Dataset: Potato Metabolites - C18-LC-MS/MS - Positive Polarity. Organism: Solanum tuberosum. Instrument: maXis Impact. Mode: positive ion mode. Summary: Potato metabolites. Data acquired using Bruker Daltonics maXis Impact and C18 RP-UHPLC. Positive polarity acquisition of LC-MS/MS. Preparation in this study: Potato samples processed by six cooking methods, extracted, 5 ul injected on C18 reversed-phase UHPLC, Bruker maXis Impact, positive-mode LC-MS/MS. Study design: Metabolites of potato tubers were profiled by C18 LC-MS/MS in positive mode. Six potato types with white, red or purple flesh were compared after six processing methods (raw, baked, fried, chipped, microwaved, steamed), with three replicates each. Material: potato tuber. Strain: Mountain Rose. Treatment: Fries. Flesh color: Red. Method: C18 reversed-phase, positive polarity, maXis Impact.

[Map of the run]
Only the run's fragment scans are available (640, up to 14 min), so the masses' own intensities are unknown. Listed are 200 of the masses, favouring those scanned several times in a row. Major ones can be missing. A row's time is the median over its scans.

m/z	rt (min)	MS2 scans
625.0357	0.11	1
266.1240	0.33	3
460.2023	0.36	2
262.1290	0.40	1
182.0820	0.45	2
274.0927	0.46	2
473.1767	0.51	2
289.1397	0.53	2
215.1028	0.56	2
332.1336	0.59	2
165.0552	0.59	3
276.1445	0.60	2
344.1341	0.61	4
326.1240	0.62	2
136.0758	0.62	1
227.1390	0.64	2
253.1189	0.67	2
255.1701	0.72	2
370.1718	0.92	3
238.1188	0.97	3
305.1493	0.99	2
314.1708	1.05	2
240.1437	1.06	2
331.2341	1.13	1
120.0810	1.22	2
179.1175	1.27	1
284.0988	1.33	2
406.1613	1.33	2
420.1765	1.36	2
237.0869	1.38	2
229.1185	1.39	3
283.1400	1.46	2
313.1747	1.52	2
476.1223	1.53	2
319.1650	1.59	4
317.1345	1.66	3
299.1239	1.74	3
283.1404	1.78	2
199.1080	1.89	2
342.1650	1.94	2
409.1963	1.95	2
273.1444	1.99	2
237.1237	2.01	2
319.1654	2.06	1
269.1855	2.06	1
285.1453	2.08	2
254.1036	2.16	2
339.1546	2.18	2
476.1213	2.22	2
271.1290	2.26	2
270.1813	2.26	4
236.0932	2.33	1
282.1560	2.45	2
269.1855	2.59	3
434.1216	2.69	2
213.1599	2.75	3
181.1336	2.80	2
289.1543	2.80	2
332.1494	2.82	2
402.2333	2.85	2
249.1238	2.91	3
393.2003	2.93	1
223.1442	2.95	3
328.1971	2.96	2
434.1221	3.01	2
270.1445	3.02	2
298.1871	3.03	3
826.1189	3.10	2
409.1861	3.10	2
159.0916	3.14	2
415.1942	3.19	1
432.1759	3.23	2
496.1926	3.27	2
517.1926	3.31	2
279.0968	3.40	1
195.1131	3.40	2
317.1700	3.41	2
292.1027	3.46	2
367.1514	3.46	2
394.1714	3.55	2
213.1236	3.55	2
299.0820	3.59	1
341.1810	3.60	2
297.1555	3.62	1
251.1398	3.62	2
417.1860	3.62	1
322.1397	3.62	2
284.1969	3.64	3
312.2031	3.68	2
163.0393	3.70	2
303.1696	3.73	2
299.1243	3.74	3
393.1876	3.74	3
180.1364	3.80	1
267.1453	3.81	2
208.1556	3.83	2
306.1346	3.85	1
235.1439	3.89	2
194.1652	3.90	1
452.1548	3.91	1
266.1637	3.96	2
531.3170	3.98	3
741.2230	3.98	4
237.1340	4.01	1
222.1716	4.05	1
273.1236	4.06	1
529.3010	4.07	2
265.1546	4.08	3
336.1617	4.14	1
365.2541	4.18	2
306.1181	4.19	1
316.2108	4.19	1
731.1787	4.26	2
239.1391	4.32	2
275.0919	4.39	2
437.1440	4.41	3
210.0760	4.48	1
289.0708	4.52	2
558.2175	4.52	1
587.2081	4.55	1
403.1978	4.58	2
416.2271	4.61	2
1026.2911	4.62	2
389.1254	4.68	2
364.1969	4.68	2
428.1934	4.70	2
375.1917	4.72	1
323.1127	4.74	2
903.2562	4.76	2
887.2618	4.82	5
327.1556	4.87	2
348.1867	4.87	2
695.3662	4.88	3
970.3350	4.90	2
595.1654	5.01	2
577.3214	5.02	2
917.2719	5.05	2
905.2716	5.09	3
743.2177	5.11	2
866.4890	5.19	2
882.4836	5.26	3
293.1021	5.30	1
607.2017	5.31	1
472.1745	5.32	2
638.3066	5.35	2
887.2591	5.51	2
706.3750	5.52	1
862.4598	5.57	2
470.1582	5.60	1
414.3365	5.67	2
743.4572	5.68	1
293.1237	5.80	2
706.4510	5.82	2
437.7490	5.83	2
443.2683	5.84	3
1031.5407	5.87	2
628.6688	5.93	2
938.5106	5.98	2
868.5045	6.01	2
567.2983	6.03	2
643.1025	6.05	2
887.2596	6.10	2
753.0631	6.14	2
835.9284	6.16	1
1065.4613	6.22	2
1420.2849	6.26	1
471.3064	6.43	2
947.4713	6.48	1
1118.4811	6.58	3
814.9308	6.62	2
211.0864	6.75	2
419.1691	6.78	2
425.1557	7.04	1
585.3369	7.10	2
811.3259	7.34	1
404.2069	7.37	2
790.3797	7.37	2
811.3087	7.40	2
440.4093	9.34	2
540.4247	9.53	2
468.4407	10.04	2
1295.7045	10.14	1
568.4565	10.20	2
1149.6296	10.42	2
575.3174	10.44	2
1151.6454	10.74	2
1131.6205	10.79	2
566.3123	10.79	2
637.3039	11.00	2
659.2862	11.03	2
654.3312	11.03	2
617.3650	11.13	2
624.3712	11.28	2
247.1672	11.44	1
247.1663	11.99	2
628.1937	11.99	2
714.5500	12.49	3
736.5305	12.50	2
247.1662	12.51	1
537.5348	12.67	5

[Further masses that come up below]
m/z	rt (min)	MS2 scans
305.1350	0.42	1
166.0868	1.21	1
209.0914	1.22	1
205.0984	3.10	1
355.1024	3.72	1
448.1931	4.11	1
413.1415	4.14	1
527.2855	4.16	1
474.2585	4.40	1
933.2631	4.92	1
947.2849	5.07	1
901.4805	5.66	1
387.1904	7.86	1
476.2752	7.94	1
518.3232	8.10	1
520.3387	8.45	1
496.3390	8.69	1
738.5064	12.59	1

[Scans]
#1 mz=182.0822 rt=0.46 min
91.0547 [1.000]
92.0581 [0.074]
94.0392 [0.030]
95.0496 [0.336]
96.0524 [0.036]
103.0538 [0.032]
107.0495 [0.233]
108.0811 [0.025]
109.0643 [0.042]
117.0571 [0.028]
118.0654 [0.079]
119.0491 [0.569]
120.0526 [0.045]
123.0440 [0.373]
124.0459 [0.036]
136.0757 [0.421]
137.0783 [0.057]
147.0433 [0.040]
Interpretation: [M+H]+, C9H11NO3, NC(Cc1ccc(O)cc1)C(=O)O, Tyrosine [level 2]. Class: Organic acids and derivatives / Carboxylic acids and derivatives.
Peaks: 136.0757 C8H10NO+ tyrosine immonium | 123.0440 C7H7O2+ | 119.0491 C8H7O+ | 107.0495 C7H7O+ hydroxybenzyl | 95.0496 C6H7O+ | 91.0547 C7H7+ benzyl/tropylium

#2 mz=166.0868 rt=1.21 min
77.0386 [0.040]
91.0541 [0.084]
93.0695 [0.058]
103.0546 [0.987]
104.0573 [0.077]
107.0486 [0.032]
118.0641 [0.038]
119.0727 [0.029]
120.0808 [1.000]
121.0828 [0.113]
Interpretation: [M+H]+ of C9H11NO2; best candidate, uncertain: Phenylalanine, NC(Cc1ccccc1)C(=O)O. (p = 0.67).
Peaks: 120.0808 C8H10N+ | 103.0546 C8H7+ | 93.0695 C7H9+ | 91.0541 C7H7+
Chance of each structure for C9H11NO2 [M+H]+: Phenylalanine, NC(Cc1ccccc1)C(=O)O: 67% | something else: 33%

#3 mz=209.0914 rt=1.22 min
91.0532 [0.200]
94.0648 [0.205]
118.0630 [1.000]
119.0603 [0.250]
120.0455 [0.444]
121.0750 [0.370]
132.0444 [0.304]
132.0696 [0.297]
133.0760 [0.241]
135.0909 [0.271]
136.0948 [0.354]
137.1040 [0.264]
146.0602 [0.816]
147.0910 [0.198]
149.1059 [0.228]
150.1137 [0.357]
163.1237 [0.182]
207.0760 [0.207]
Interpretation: Likely Kynurenine, Nc1ccccc1C(=O)CC(N)C(=O)O (C10H12N2O3, [M+H]+).

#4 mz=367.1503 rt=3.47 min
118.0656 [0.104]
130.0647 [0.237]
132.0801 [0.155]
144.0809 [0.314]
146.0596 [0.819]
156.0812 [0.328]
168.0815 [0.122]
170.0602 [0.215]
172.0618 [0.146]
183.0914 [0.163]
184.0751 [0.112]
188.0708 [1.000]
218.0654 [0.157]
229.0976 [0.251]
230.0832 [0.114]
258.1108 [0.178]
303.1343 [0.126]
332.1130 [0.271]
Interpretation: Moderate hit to 1-beta-D-Glucopyranosyl-L-tryptophan, n1(C2OC(CO)C(O)C(O)C2O)cc(CC(N)C(=O)O)c2ccccc21; C17H22N2O7 as [M+H]+. The formula is firmer than the structure. Compound class: Nucleosides, nucleotides, and analogues / Nucleoside and nucleotide analogues.
Peaks: 332.1130 C17H18NO6+ | 303.1343 C16H19N2O4+ | 258.1108 C15H16NO3+ | 230.0832 C16H10N2+• | 229.0976 C13H13N2O2+ | 218.0654 C8H12NO6+ | 188.0708 C11H10NO2+ | 184.0751 C12H10NO+ | 183.0914 C12H11N2+ | 172.0618 C10H8N2O+• | 170.0602 C11H8NO+ | 168.0815 C12H10N+ | 156.0812 C11H10N+ | 146.0596 C9H8NO+ | 144.0809 C10H10N+ | 132.0801 C9H10N+ | 130.0647 C9H8N+ | 118.0656 C8H8N+

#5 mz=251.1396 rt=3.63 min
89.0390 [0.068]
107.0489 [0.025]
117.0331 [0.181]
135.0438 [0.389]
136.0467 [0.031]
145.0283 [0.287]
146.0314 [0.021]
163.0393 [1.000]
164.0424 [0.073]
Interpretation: Likely Caffeoyl putrescin, NCCCCNC(=O)C=Cc1ccc(O)c(O)c1 (C13H18N2O3, [M+H]+). (p = 0.88). Likely class: Cinnamic acids and derivatives.
Peaks: 163.0393 C9H7O3+ caffeoyl acylium | 135.0438 C8H7O2+ | 117.0331 C8H5O+ | 89.0390 C7H5+
Chance of each structure for C13H18N2O3 [M+H]+: Caffeoyl putrescin, NCCCCNC(=O)C=Cc1ccc(O)c(O)c1: 88% | something else: 12%

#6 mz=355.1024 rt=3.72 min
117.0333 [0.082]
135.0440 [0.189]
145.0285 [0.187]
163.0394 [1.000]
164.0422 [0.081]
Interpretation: Level 2: Chlorogenic Acid | C16H18O9 | [M+H]+ | O=C(C=Cc1ccc(O)c(O)c1)OC1CC(O)(C(=O)O)CC(O)C1O Could also be Cryptochlorogenic acid (O=C(C=Cc1ccc(O)c(O)c1)OC1C(O)CC(O)(C(=O)O)CC1O). Class: Organic oxygen compounds / Organooxygen compounds.
Peaks: 163.0394 C9H7O3+ | 145.0285 C9H5O2+ | 135.0440 C8H7O2+ | 117.0333 C8H5O+

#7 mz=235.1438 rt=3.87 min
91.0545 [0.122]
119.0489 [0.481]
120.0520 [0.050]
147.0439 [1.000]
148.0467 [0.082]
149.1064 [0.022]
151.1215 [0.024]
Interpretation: Level 3: C13H18N2O2 | [M+H]+ | Coumaroyl putrescin or isomer | NCCCCNC(=O)C=Cc1ccc(O)cc1. Compound class: Phenylpropanoids and polyketides > Cinnamic acids and derivatives.
Peaks: 147.0439 C9H7O2+ | 119.0489 C8H7O+ | 91.0545 C7H7+

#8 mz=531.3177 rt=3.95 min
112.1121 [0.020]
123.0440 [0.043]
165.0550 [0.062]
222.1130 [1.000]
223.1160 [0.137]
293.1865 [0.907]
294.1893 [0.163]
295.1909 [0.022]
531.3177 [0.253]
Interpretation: Likely Kukoamine A, O=C(CCc1ccc(O)c(O)c1)NCCCNCCCCNCCCNC(=O)CCc1ccc(O)c(O)c1 (C28H42N4O6, [M+H]+). (p = 0.80). Likely class: Phenols.
Peaks: 531.3177 C28H43N4O6+ (precursor) | 293.1865 C16H25N2O3+ | 222.1130 C12H16NO3+ | 165.0550 C9H9O3+ | 123.0440 C7H7O2+
Chance of each structure for C28H42N4O6 [M+H]+: Kukoamine A, O=C(CCc1ccc(O)c(O)c1)NCCCNCCCCNCCCNC(=O)CCc1ccc(O)c(O)c1: 80% | Kukoamine B, NCCCN(CCCCNCCCNC(=O)CCc1ccc(O)c(O)c1)C(=O)CCc1ccc(O)c(O)c1: 14% | something else: 6%

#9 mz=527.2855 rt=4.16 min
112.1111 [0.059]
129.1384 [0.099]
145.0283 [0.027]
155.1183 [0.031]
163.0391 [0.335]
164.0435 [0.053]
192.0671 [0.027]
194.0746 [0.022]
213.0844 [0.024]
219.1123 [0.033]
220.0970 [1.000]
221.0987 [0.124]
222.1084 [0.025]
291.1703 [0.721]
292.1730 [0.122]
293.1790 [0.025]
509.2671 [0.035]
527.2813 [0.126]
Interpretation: [M+H]+ of C28H38N4O6; best candidate, uncertain: O=C(C=Cc1ccc(O)c(O)c1)NCCCNCCCCNCCCNC(=O)C=Cc1ccc(O)c(O)c1. (p = 0.63). Likely class: Cinnamic acids and derivatives.
Peaks: 527.2813 C28H39N4O6+ (precursor) | 291.1703 C16H23N2O3+ | 220.0970 C12H14NO3+ | 163.0391 C9H7O3+ | 129.1384 C7H17N2+ | 112.1111 C7H14N+
Chance of each structure for C28H38N4O6 [M+H]+: O=C(C=Cc1ccc(O)c(O)c1)NCCCNCCCCNCCCNC(=O)C=Cc1ccc(O)c(O)c1: 63% | NCCCNCCCCN(CCCNC(=O)C=Cc1ccc(O)c(O)c1)C(=O)C=Cc1ccc(O)c(O)c1: 4% | NCCCN(CCCCN(CCCN)C(=O)C=Cc1ccc(O)c(O)c1)C(=O)C=Cc1ccc(O)c(O)c1: 4% | something else: 29%

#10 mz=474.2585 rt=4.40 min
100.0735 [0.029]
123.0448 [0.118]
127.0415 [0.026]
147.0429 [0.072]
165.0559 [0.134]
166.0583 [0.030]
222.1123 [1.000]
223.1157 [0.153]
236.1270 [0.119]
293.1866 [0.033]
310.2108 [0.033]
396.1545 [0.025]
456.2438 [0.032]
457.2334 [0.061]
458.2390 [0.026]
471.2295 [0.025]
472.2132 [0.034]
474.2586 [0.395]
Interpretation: Likely Di-dihydrocaffeoyl spermidine, O=C(CCc1ccc(O)c(O)c1)NCCCCNCCCNC(=O)CCc1ccc(O)c(O)c1 (C25H35N3O6, [M+H]+). (p = 0.77). Likely class: Phenols.
Peaks: 474.2586 C25H36N3O6+ (precursor) | 457.2334 C25H33N2O6+ | 236.1270 C13H18NO3+ | 222.1123 C12H16NO3+ | 165.0559 C12H7N+• | 123.0448 C7H7O2+
Chance of each structure for C25H35N3O6 [M+H]+: Di-dihydrocaffeoyl spermidine, O=C(CCc1ccc(O)c(O)c1)NCCCCNCCCNC(=O)CCc1ccc(O)c(O)c1: 77% | NCCCCN(CCCNC(=O)CCc1ccc(O)c(O)c1)C(=O)CCc1ccc(O)c(O)c1: 6% | NCCCNCCCCN(C(=O)CCc1ccc(O)c(O)c1)C(=O)CCc1ccc(O)c(O)c1: 3% | NCCCN(CCCCNC(=O)CCc1ccc(O)c(O)c1)C(=O)CCc1ccc(O)c(O)c1: 3% | something else: 11%

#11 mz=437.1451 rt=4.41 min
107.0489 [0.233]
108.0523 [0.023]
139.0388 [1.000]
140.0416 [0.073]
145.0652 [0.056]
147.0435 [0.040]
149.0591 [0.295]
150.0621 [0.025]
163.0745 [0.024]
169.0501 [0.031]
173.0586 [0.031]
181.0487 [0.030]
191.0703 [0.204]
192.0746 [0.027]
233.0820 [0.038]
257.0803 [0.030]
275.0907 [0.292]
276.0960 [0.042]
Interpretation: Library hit: OCC1OC(Oc2cc(O)c3c(c2)OC(c2ccc(O)cc2)C(O)C3)C(O)C(O)C1O; C21H24O10; [M+H]+. No standard was run, so an isomer is possible. Compound class: Phenylpropanoids and polyketides / Flavonoids.
Peaks: 275.0907 C15H15O5+ | 257.0803 C15H13O4+ | 233.0820 C13H13O4+ | 191.0703 C11H11O3+ | 181.0487 C9H9O4+ | 173.0586 C11H9O2+ | 169.0501 C8H9O4+ | 163.0745 C10H11O2+ | 149.0591 C9H9O2+ | 147.0435 C9H7O2+ | 145.0652 C10H9O+ | 139.0388 C7H7O3+ | 107.0489 C7H7O+

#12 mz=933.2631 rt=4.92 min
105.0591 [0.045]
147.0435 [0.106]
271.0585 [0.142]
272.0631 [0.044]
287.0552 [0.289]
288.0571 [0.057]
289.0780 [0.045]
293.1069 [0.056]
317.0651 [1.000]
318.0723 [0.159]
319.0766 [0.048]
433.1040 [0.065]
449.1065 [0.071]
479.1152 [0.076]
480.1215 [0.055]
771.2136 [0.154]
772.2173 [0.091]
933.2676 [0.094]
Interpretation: [M]+ of C43H49O23; probably Petunidin-3-coumaroyl rutinoside-5-glucoside, COc1cc(-c2[o+]c3cc(O)cc(OC4OC(CO)C(O)C(O)C4O)c3cc2OC2OC(COC3OC(C)C(OC(=O)C=Cc4ccc(O)cc4)C(O)C3O)C(O)C(O)C2O)cc(O)c1O or a near isomer. (p = 0.82). Likely class: Flavonoids.
Peaks: 933.2676 C43H49O23+ (precursor) | 771.2136 C37H39O18+ | 449.1065 C21H21O11+ | 318.0723 C16H14O7+• | 317.0651 C16H13O7+ | 289.0780 C8H17O11+ | 287.0552 C15H11O6+ | 271.0585 C15H11O5+ | 147.0435 C9H7O2+
Chance of each structure for C43H49O23 [M]+: Petunidin-3-coumaroyl rutinoside-5-glucoside, COc1cc(-c2[o+]c3cc(O)cc(OC4OC(CO)C(O)C(O)C4O)c3cc2OC2OC(COC3OC(C)C(OC(=O)C=Cc4ccc(O)cc4)C(O)C3O)C(O)C(O)C2O)cc(O)c1O: 27% | something else: 73%

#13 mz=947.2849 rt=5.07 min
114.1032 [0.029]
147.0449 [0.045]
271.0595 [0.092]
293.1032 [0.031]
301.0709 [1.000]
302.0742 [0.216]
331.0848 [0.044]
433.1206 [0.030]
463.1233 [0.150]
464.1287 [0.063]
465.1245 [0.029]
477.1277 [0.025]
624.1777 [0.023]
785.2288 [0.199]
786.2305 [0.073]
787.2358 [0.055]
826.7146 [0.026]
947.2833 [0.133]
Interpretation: [M]+ of C44H51O23; a weak lead is COc1cc(C=CC(=O)OC2C(C)OC(OCC3OC(Oc4cc5c(OC6OC(CO)C(O)C(O)C6O)cc(O)cc5[o+]c4-c4ccc(O)c(OC)c4)C(O)C(O)C3O)C(O)C2O)ccc1O or something close to it. (p = 0.53). Likely class: Flavonoids.
Peaks: 947.2833 C44H51O23+ (precursor) | 785.2288 C38H41O18+ | 463.1233 C22H23O11+ | 331.0848 C10H19O12+ | 301.0709 C16H13O6+ | 271.0595 C15H11O5+ | 147.0449 C9H7O2+
Chance of each structure for C44H51O23 [M]+: COc1cc(C=CC(=O)OC2C(C)OC(OCC3OC(Oc4cc5c(OC6OC(CO)C(O)C(O)C6O)cc(O)cc5[o+]c4-c4ccc(O)c(OC)c4)C(O)C(O)C3O)C(O)C2O)ccc1O: 16% | something else: 84%

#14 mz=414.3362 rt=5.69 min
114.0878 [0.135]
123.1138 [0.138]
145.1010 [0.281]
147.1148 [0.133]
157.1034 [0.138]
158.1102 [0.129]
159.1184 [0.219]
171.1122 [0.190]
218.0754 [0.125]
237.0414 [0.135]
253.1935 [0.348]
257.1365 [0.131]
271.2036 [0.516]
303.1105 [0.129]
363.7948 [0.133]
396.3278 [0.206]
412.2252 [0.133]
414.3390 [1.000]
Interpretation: [M+H]+ of C27H43NO2; a weak lead is Solasodine, CC1CCC2(NC1)OC1CC3C4CC=C5CC(O)CCC5(C)C4CCC3(C)C1C2C or something close to it. Some main peaks are unassigned, so the spectrum may be mixed.

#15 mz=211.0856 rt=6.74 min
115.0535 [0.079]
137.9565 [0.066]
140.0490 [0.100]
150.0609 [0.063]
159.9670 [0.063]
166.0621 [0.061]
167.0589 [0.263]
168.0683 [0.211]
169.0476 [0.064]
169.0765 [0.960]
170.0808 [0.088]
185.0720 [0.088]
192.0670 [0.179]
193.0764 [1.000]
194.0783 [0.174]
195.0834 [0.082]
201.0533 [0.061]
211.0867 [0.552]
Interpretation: C13H10N2O, seen as [M+H]+; assigned to 1-acetyl beta carboline, CC(=O)c1nccc2c1[nH]c1ccccc12. (p = 0.90). Likely class: Harmala alkaloids.
Peaks: 211.0867 C13H11N2O+ (precursor) | 193.0764 C13H9N2+ | 192.0670 C13H8N2+• | 185.0720 C11H9N2O+ | 169.0765 C11H9N2+ | 168.0683 C11H8N2+• | 140.0490 C10H6N+ | 115.0535 C9H7+
Chance of each structure for C13H10N2O [M+H]+: 1-acetyl beta carboline, CC(=O)c1nccc2c1[nH]c1ccccc12: 90% | something else: 10%

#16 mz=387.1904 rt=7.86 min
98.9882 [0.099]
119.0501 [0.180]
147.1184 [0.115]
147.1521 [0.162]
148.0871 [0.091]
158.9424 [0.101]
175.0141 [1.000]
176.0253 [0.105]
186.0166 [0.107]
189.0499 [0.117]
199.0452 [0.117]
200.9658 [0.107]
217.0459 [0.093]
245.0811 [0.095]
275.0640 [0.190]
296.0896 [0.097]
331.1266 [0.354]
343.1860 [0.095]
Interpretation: [M+H]+ of C21H26N2O5; a weak lead is C#CCCCCC(=O)NC(=O)CC(NC(=O)CCc1ccc(C)cc1)C(=O)O or something close to it. A better scan would help confirm this. (p = 0.52).
Peaks: 331.1266 C17H19N2O5+ | 275.0640 C13H11N2O5+ | 245.0811 C14H13O4+ | 189.0499 C6H9N2O5+ | 119.0501 C8H7O+
Chance of each structure for C21H26N2O5 [M+H]+: C#CCCCCC(=O)NC(=O)CC(NC(=O)CCc1ccc(C)cc1)C(=O)O: 26% | something else: 74%

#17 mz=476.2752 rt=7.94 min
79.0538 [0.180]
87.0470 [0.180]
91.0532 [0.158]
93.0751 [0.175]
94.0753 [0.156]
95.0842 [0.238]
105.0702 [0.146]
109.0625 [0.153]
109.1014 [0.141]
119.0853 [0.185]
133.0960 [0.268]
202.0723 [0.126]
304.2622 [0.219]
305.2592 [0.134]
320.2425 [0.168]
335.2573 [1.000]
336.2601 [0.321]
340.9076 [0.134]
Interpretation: Fragments are those of a lysophosphatidylethanolamine. Mass fits LPE 18:3, C23H42NO7P, as [M+H]+.
Peaks: 335.2573 C21H35O3+ | 304.2622 C20H34NO+ | 119.0853 C9H11+ | 109.1014 C8H13+ | 105.0702 C8H9+ | 91.0532 C7H7+ | 79.0538 C6H7+

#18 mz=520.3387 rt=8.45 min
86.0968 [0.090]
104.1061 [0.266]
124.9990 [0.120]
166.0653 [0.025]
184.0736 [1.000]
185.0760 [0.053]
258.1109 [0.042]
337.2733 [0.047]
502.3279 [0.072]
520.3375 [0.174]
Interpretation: LPC 18:2, C26H50NO7P, [M+H]+; lysophosphatidylcholine by its class-specific fragments.
Peaks: 520.3375 C26H51NO7P+ (precursor) | 502.3279 C26H49NO6P+ | 337.2733 C21H37O3+ | 184.0736 C5H15NO4P+ | 124.9990 C2H6O4P+ | 104.1061 C5H14NO+ | 86.0968 C5H12N+

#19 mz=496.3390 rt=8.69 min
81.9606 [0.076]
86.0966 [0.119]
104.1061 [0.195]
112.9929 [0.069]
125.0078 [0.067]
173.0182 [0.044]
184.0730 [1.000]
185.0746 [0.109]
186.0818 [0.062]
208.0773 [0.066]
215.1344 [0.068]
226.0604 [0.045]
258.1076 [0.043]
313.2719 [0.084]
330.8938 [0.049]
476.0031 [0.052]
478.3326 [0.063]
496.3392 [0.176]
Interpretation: LPC 16:0, C24H50NO7P, [M+H]+; lysophosphatidylcholine by its class-specific fragments. Branching and the place of the chain on the backbone are not determined.
Peaks: 496.3392 C24H51NO7P+ (precursor) | 478.3326 C24H49NO6P+ | 313.2719 C19H37O3+ | 184.0730 C5H15NO4P+ | 104.1061 C5H14NO+ | 86.0966 C5H12N+

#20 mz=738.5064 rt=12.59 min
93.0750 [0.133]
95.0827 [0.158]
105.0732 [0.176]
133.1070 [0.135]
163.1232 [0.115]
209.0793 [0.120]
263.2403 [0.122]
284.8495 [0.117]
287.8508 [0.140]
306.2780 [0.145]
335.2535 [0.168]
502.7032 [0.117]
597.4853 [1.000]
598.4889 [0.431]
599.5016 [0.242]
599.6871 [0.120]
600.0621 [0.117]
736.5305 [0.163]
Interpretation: Fragments are those of a phosphatidylethanolamine. Mass fits PE 36:5, C41H72NO8P, as [M+H]+.
Peaks: 599.5016 C39H67O4+ | 306.2780 C20H36NO+ | 209.0793 C11H13O4+

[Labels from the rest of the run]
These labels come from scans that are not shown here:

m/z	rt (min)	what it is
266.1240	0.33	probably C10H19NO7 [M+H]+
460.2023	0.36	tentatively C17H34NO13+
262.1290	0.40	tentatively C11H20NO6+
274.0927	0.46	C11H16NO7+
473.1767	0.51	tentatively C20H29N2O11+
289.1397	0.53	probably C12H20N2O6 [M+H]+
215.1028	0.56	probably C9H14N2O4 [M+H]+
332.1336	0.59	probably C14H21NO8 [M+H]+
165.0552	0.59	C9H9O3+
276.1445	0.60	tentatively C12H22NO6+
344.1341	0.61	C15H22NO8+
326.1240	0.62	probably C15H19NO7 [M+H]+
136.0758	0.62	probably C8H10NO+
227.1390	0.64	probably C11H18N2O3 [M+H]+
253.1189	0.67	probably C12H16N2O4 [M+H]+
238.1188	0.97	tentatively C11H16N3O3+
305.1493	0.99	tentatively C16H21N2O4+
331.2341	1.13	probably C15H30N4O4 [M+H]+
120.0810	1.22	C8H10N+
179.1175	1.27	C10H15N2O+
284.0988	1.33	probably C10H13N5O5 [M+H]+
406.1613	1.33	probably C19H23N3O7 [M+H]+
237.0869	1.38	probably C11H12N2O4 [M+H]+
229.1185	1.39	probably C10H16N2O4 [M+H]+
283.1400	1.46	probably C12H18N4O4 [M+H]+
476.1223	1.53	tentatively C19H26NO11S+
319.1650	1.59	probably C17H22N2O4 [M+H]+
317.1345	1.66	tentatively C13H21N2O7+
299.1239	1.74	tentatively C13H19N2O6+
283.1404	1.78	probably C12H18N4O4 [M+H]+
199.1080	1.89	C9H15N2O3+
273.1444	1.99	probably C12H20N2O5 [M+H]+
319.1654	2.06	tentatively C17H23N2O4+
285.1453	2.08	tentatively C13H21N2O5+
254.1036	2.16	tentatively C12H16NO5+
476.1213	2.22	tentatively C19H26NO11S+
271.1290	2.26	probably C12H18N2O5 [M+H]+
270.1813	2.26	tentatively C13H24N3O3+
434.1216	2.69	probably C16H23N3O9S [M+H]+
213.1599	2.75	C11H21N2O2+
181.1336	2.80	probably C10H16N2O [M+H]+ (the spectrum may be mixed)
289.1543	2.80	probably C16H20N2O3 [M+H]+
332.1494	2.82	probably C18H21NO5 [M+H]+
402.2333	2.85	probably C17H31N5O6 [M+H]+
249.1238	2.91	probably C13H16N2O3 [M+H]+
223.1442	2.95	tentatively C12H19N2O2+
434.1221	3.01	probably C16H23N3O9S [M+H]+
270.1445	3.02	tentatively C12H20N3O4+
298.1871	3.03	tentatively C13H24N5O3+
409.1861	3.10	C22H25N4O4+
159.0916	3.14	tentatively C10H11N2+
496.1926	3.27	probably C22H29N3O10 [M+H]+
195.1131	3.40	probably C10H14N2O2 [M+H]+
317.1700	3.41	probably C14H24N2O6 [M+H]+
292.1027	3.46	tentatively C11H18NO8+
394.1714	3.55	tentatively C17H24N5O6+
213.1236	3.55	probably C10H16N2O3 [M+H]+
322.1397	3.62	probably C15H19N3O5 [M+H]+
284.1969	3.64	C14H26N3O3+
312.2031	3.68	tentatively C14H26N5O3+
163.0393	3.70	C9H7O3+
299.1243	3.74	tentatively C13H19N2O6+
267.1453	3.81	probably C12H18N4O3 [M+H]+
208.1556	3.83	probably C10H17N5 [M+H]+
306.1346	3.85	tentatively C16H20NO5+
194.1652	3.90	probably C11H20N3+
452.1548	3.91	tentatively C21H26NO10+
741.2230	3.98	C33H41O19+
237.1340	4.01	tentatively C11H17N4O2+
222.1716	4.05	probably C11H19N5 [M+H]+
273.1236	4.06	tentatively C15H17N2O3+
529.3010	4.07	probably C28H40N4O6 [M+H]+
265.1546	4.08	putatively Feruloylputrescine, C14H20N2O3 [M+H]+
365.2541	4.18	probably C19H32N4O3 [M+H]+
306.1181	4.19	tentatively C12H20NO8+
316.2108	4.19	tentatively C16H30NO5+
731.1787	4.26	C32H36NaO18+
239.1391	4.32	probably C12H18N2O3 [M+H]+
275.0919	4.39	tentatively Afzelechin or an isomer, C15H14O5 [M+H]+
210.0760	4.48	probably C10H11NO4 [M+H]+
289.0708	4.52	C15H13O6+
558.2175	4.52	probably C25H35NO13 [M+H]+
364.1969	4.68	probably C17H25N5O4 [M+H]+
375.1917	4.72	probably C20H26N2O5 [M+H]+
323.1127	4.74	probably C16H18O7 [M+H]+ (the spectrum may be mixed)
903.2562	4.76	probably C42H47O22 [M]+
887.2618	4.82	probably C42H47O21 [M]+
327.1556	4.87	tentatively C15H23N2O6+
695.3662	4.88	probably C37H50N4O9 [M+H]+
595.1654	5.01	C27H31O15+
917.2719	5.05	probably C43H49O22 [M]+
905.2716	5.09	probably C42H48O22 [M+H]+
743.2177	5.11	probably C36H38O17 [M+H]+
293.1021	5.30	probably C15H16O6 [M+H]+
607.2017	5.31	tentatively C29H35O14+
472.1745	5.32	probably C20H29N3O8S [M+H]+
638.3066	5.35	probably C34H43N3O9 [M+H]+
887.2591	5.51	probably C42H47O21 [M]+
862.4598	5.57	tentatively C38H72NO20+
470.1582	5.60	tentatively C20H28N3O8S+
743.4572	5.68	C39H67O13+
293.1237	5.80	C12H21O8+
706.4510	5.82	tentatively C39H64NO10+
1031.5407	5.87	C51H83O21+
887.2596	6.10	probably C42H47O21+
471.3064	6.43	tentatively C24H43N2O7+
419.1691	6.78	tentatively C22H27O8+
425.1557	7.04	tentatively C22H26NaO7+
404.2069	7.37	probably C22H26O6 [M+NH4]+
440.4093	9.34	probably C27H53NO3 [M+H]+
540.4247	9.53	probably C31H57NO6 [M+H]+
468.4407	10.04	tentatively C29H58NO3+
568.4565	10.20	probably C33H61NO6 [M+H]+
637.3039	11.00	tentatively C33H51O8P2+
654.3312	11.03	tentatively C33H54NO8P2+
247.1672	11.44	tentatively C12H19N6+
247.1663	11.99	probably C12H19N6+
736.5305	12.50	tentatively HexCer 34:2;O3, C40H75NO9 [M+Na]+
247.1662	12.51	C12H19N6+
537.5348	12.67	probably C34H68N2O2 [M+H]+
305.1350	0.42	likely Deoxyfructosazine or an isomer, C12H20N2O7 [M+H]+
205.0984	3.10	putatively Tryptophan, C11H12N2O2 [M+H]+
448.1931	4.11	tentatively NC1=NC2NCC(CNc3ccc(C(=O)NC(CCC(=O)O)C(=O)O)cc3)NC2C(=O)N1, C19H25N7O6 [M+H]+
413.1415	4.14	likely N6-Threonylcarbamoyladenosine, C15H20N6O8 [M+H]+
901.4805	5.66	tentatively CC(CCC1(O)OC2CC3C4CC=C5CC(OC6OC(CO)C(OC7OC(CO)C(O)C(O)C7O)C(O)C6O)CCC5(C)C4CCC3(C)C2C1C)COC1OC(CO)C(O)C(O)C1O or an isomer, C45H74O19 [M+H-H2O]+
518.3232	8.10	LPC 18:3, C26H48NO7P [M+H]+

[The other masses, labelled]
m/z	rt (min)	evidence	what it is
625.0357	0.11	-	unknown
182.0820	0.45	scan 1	putatively Tyrosine, C9H11NO3 [M+H]+
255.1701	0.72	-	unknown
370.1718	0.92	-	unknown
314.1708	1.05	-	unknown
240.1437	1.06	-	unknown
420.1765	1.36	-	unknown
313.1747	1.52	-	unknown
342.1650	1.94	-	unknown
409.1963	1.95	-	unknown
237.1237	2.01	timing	probably [M+H-2H2O]+ of the molecule that gives 273.1444 (C12H20N2O5)
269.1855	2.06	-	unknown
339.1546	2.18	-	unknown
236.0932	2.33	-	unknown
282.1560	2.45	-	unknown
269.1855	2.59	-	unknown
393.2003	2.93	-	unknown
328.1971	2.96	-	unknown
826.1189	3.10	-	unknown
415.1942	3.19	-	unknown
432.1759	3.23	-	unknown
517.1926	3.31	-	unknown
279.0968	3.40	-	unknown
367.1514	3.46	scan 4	tentatively 1-beta-D-Glucopyranosyl-L-tryptophan or an isomer, C17H22N2O7 [M+H]+
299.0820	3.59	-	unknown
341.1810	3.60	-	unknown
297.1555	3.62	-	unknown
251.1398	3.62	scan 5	likely Caffeoyl putrescin, C13H18N2O3 [M+H]+
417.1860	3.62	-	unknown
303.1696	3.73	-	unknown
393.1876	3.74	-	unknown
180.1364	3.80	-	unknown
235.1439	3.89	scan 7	tentatively Coumaroyl putrescin or an isomer, C13H18N2O2 [M+H]+
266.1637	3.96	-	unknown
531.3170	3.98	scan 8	likely Kukoamine A, C28H42N4O6 [M+H]+
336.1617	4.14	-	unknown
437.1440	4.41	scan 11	putatively OCC1OC(Oc2cc(O)c3c(c2)OC(c2ccc(O)cc2)C(O)C3)C(O)C(O)C1O or an isomer, C21H24O10 [M+H]+
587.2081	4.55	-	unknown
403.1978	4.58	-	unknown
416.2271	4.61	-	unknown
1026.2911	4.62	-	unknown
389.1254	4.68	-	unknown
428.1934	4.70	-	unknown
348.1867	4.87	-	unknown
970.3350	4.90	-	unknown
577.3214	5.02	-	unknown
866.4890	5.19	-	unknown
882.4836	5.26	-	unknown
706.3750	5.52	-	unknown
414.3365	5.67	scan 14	tentatively Solasodine or an isomer, C27H43NO2 [M+H]+ (the spectrum may be mixed)
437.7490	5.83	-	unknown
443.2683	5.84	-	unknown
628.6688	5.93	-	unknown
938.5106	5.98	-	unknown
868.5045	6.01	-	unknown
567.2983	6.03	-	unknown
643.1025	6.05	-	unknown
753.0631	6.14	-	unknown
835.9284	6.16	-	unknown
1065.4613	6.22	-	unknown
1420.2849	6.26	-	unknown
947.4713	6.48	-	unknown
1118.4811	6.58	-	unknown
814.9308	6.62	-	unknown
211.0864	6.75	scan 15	1-acetyl beta carboline, C13H10N2O [M+H]+
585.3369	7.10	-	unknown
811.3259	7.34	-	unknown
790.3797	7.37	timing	probably [2M+NH4]+ of the molecule that gives 404.2069 (C22H26O6)
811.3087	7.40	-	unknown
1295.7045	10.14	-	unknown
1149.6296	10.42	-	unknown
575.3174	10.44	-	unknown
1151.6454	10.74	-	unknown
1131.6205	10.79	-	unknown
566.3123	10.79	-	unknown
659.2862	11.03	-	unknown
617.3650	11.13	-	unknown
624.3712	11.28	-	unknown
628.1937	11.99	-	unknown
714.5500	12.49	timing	probably [M+H]+ of the molecule that gives 736.5305 (tentatively HexCer 34:2;O3)
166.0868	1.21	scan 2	tentatively Phenylalanine, C9H11NO2 [M+H]+
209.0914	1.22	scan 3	likely Kynurenine, C10H12N2O3 [M+H]+
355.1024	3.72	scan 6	putatively Chlorogenic Acid or an isomer, C16H18O9 [M+H]+
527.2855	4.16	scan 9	tentatively O=C(C=Cc1ccc(O)c(O)c1)NCCCNCCCCNCCCNC(=O)C=Cc1ccc(O)c(O)c1, C28H38N4O6 [M+H]+
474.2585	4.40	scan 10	likely Di-dihydrocaffeoyl spermidine, C25H35N3O6 [M+H]+
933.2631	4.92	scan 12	likely Petunidin-3-coumaroyl rutinoside-5-glucoside or an isomer, C43H49O23 [M]+
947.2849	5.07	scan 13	tentatively COc1cc(C=CC(=O)OC2C(C)OC(OCC3OC(Oc4cc5c(OC6OC(CO)C(O)C(O)C6O)cc(O)cc5[o+]c4-c4ccc(O)c(OC)c4)C(O)C(O)C3O)C(O)C2O)ccc1O or an isomer, C44H51O23 [M]+
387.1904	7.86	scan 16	tentatively C#CCCCCC(=O)NC(=O)CC(NC(=O)CCc1ccc(C)cc1)C(=O)O or an isomer, C21H26N2O5 [M+H]+
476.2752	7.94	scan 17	LPE 18:3, C23H42NO7P [M+H]+
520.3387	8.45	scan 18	LPC 18:2, C26H50NO7P [M+H]+
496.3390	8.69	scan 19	LPC 16:0, C24H50NO7P [M+H]+
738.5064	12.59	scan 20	PE 36:5, C41H72NO8P [M+H]+

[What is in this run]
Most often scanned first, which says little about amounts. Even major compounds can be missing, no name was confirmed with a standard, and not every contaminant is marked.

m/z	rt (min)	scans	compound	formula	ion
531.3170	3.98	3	likely Kukoamine A	C28H42N4O6	[M+H]+
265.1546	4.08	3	putatively Feruloylputrescine	C14H20N2O3	[M+H]+
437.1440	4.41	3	putatively OCC1OC(Oc2cc(O)c3c(c2)OC(c2ccc(O)cc2)C(O)C3)C(O)C(O)C1O or an isomer	C21H24O10	[M+H]+
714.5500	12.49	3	tentatively HexCer 34:2;O3	C40H75NO9	probably [M+H]+
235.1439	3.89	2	tentatively Coumaroyl putrescin or an isomer	C13H18N2O2	[M+H]+
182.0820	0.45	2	putatively Tyrosine	C9H11NO3	[M+H]+
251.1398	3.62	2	likely Caffeoyl putrescin	C13H18N2O3	[M+H]+
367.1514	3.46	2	tentatively 1-beta-D-Glucopyranosyl-L-tryptophan or an isomer	C17H22N2O7	[M+H]+
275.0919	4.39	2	tentatively Afzelechin or an isomer	C15H14O5	[M+H]+
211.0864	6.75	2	1-acetyl beta carboline	C13H10N2O	[M+H]+
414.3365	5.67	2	tentatively Solasodine or an isomer (the spectrum may be mixed)	C27H43NO2	[M+H]+
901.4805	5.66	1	tentatively CC(CCC1(O)OC2CC3C4CC=C5CC(OC6OC(CO)C(OC7OC(CO)C(O)C(O)C7O)C(O)C6O)CCC5(C)C4CCC3(C)C2C1C)COC1OC(CO)C(O)C(O)C1O or an isomer	C45H74O19	[M+H-H2O]+
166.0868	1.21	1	tentatively Phenylalanine	C9H11NO2	[M+H]+
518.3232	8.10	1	LPC 18:3	C26H48NO7P	[M+H]+
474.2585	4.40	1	likely Di-dihydrocaffeoyl spermidine	C25H35N3O6	[M+H]+
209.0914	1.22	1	likely Kynurenine	C10H12N2O3	[M+H]+
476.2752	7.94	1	LPE 18:3	C23H42NO7P	[M+H]+
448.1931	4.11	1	tentatively NC1=NC2NCC(CNc3ccc(C(=O)NC(CCC(=O)O)C(=O)O)cc3)NC2C(=O)N1	C19H25N7O6	[M+H]+
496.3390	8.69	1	LPC 16:0	C24H50NO7P	[M+H]+
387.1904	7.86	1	tentatively C#CCCCCC(=O)NC(=O)CC(NC(=O)CCc1ccc(C)cc1)C(=O)O or an isomer	C21H26N2O5	[M+H]+
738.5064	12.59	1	PE 36:5	C41H72NO8P	[M+H]+
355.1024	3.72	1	putatively Chlorogenic Acid or an isomer	C16H18O9	[M+H]+
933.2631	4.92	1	likely Petunidin-3-coumaroyl rutinoside-5-glucoside or an isomer	C43H49O23	[M]+
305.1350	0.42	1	likely Deoxyfructosazine or an isomer	C12H20N2O7	[M+H]+
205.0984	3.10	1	putatively Tryptophan	C11H12N2O2	[M+H]+
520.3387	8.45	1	LPC 18:2	C26H50NO7P	[M+H]+
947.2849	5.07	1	tentatively COc1cc(C=CC(=O)OC2C(C)OC(OCC3OC(Oc4cc5c(OC6OC(CO)C(O)C(O)C6O)cc(O)cc5[o+]c4-c4ccc(O)c(OC)c4)C(O)C(O)C3O)C(O)C2O)ccc1O or an isomer	C44H51O23	[M]+
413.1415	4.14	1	likely N6-Threonylcarbamoyladenosine	C15H20N6O8	[M+H]+
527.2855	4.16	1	tentatively O=C(C=Cc1ccc(O)c(O)c1)NCCCNCCCCNCCCNC(=O)C=Cc1ccc(O)c(O)c1	C28H38N4O6	[M+H]+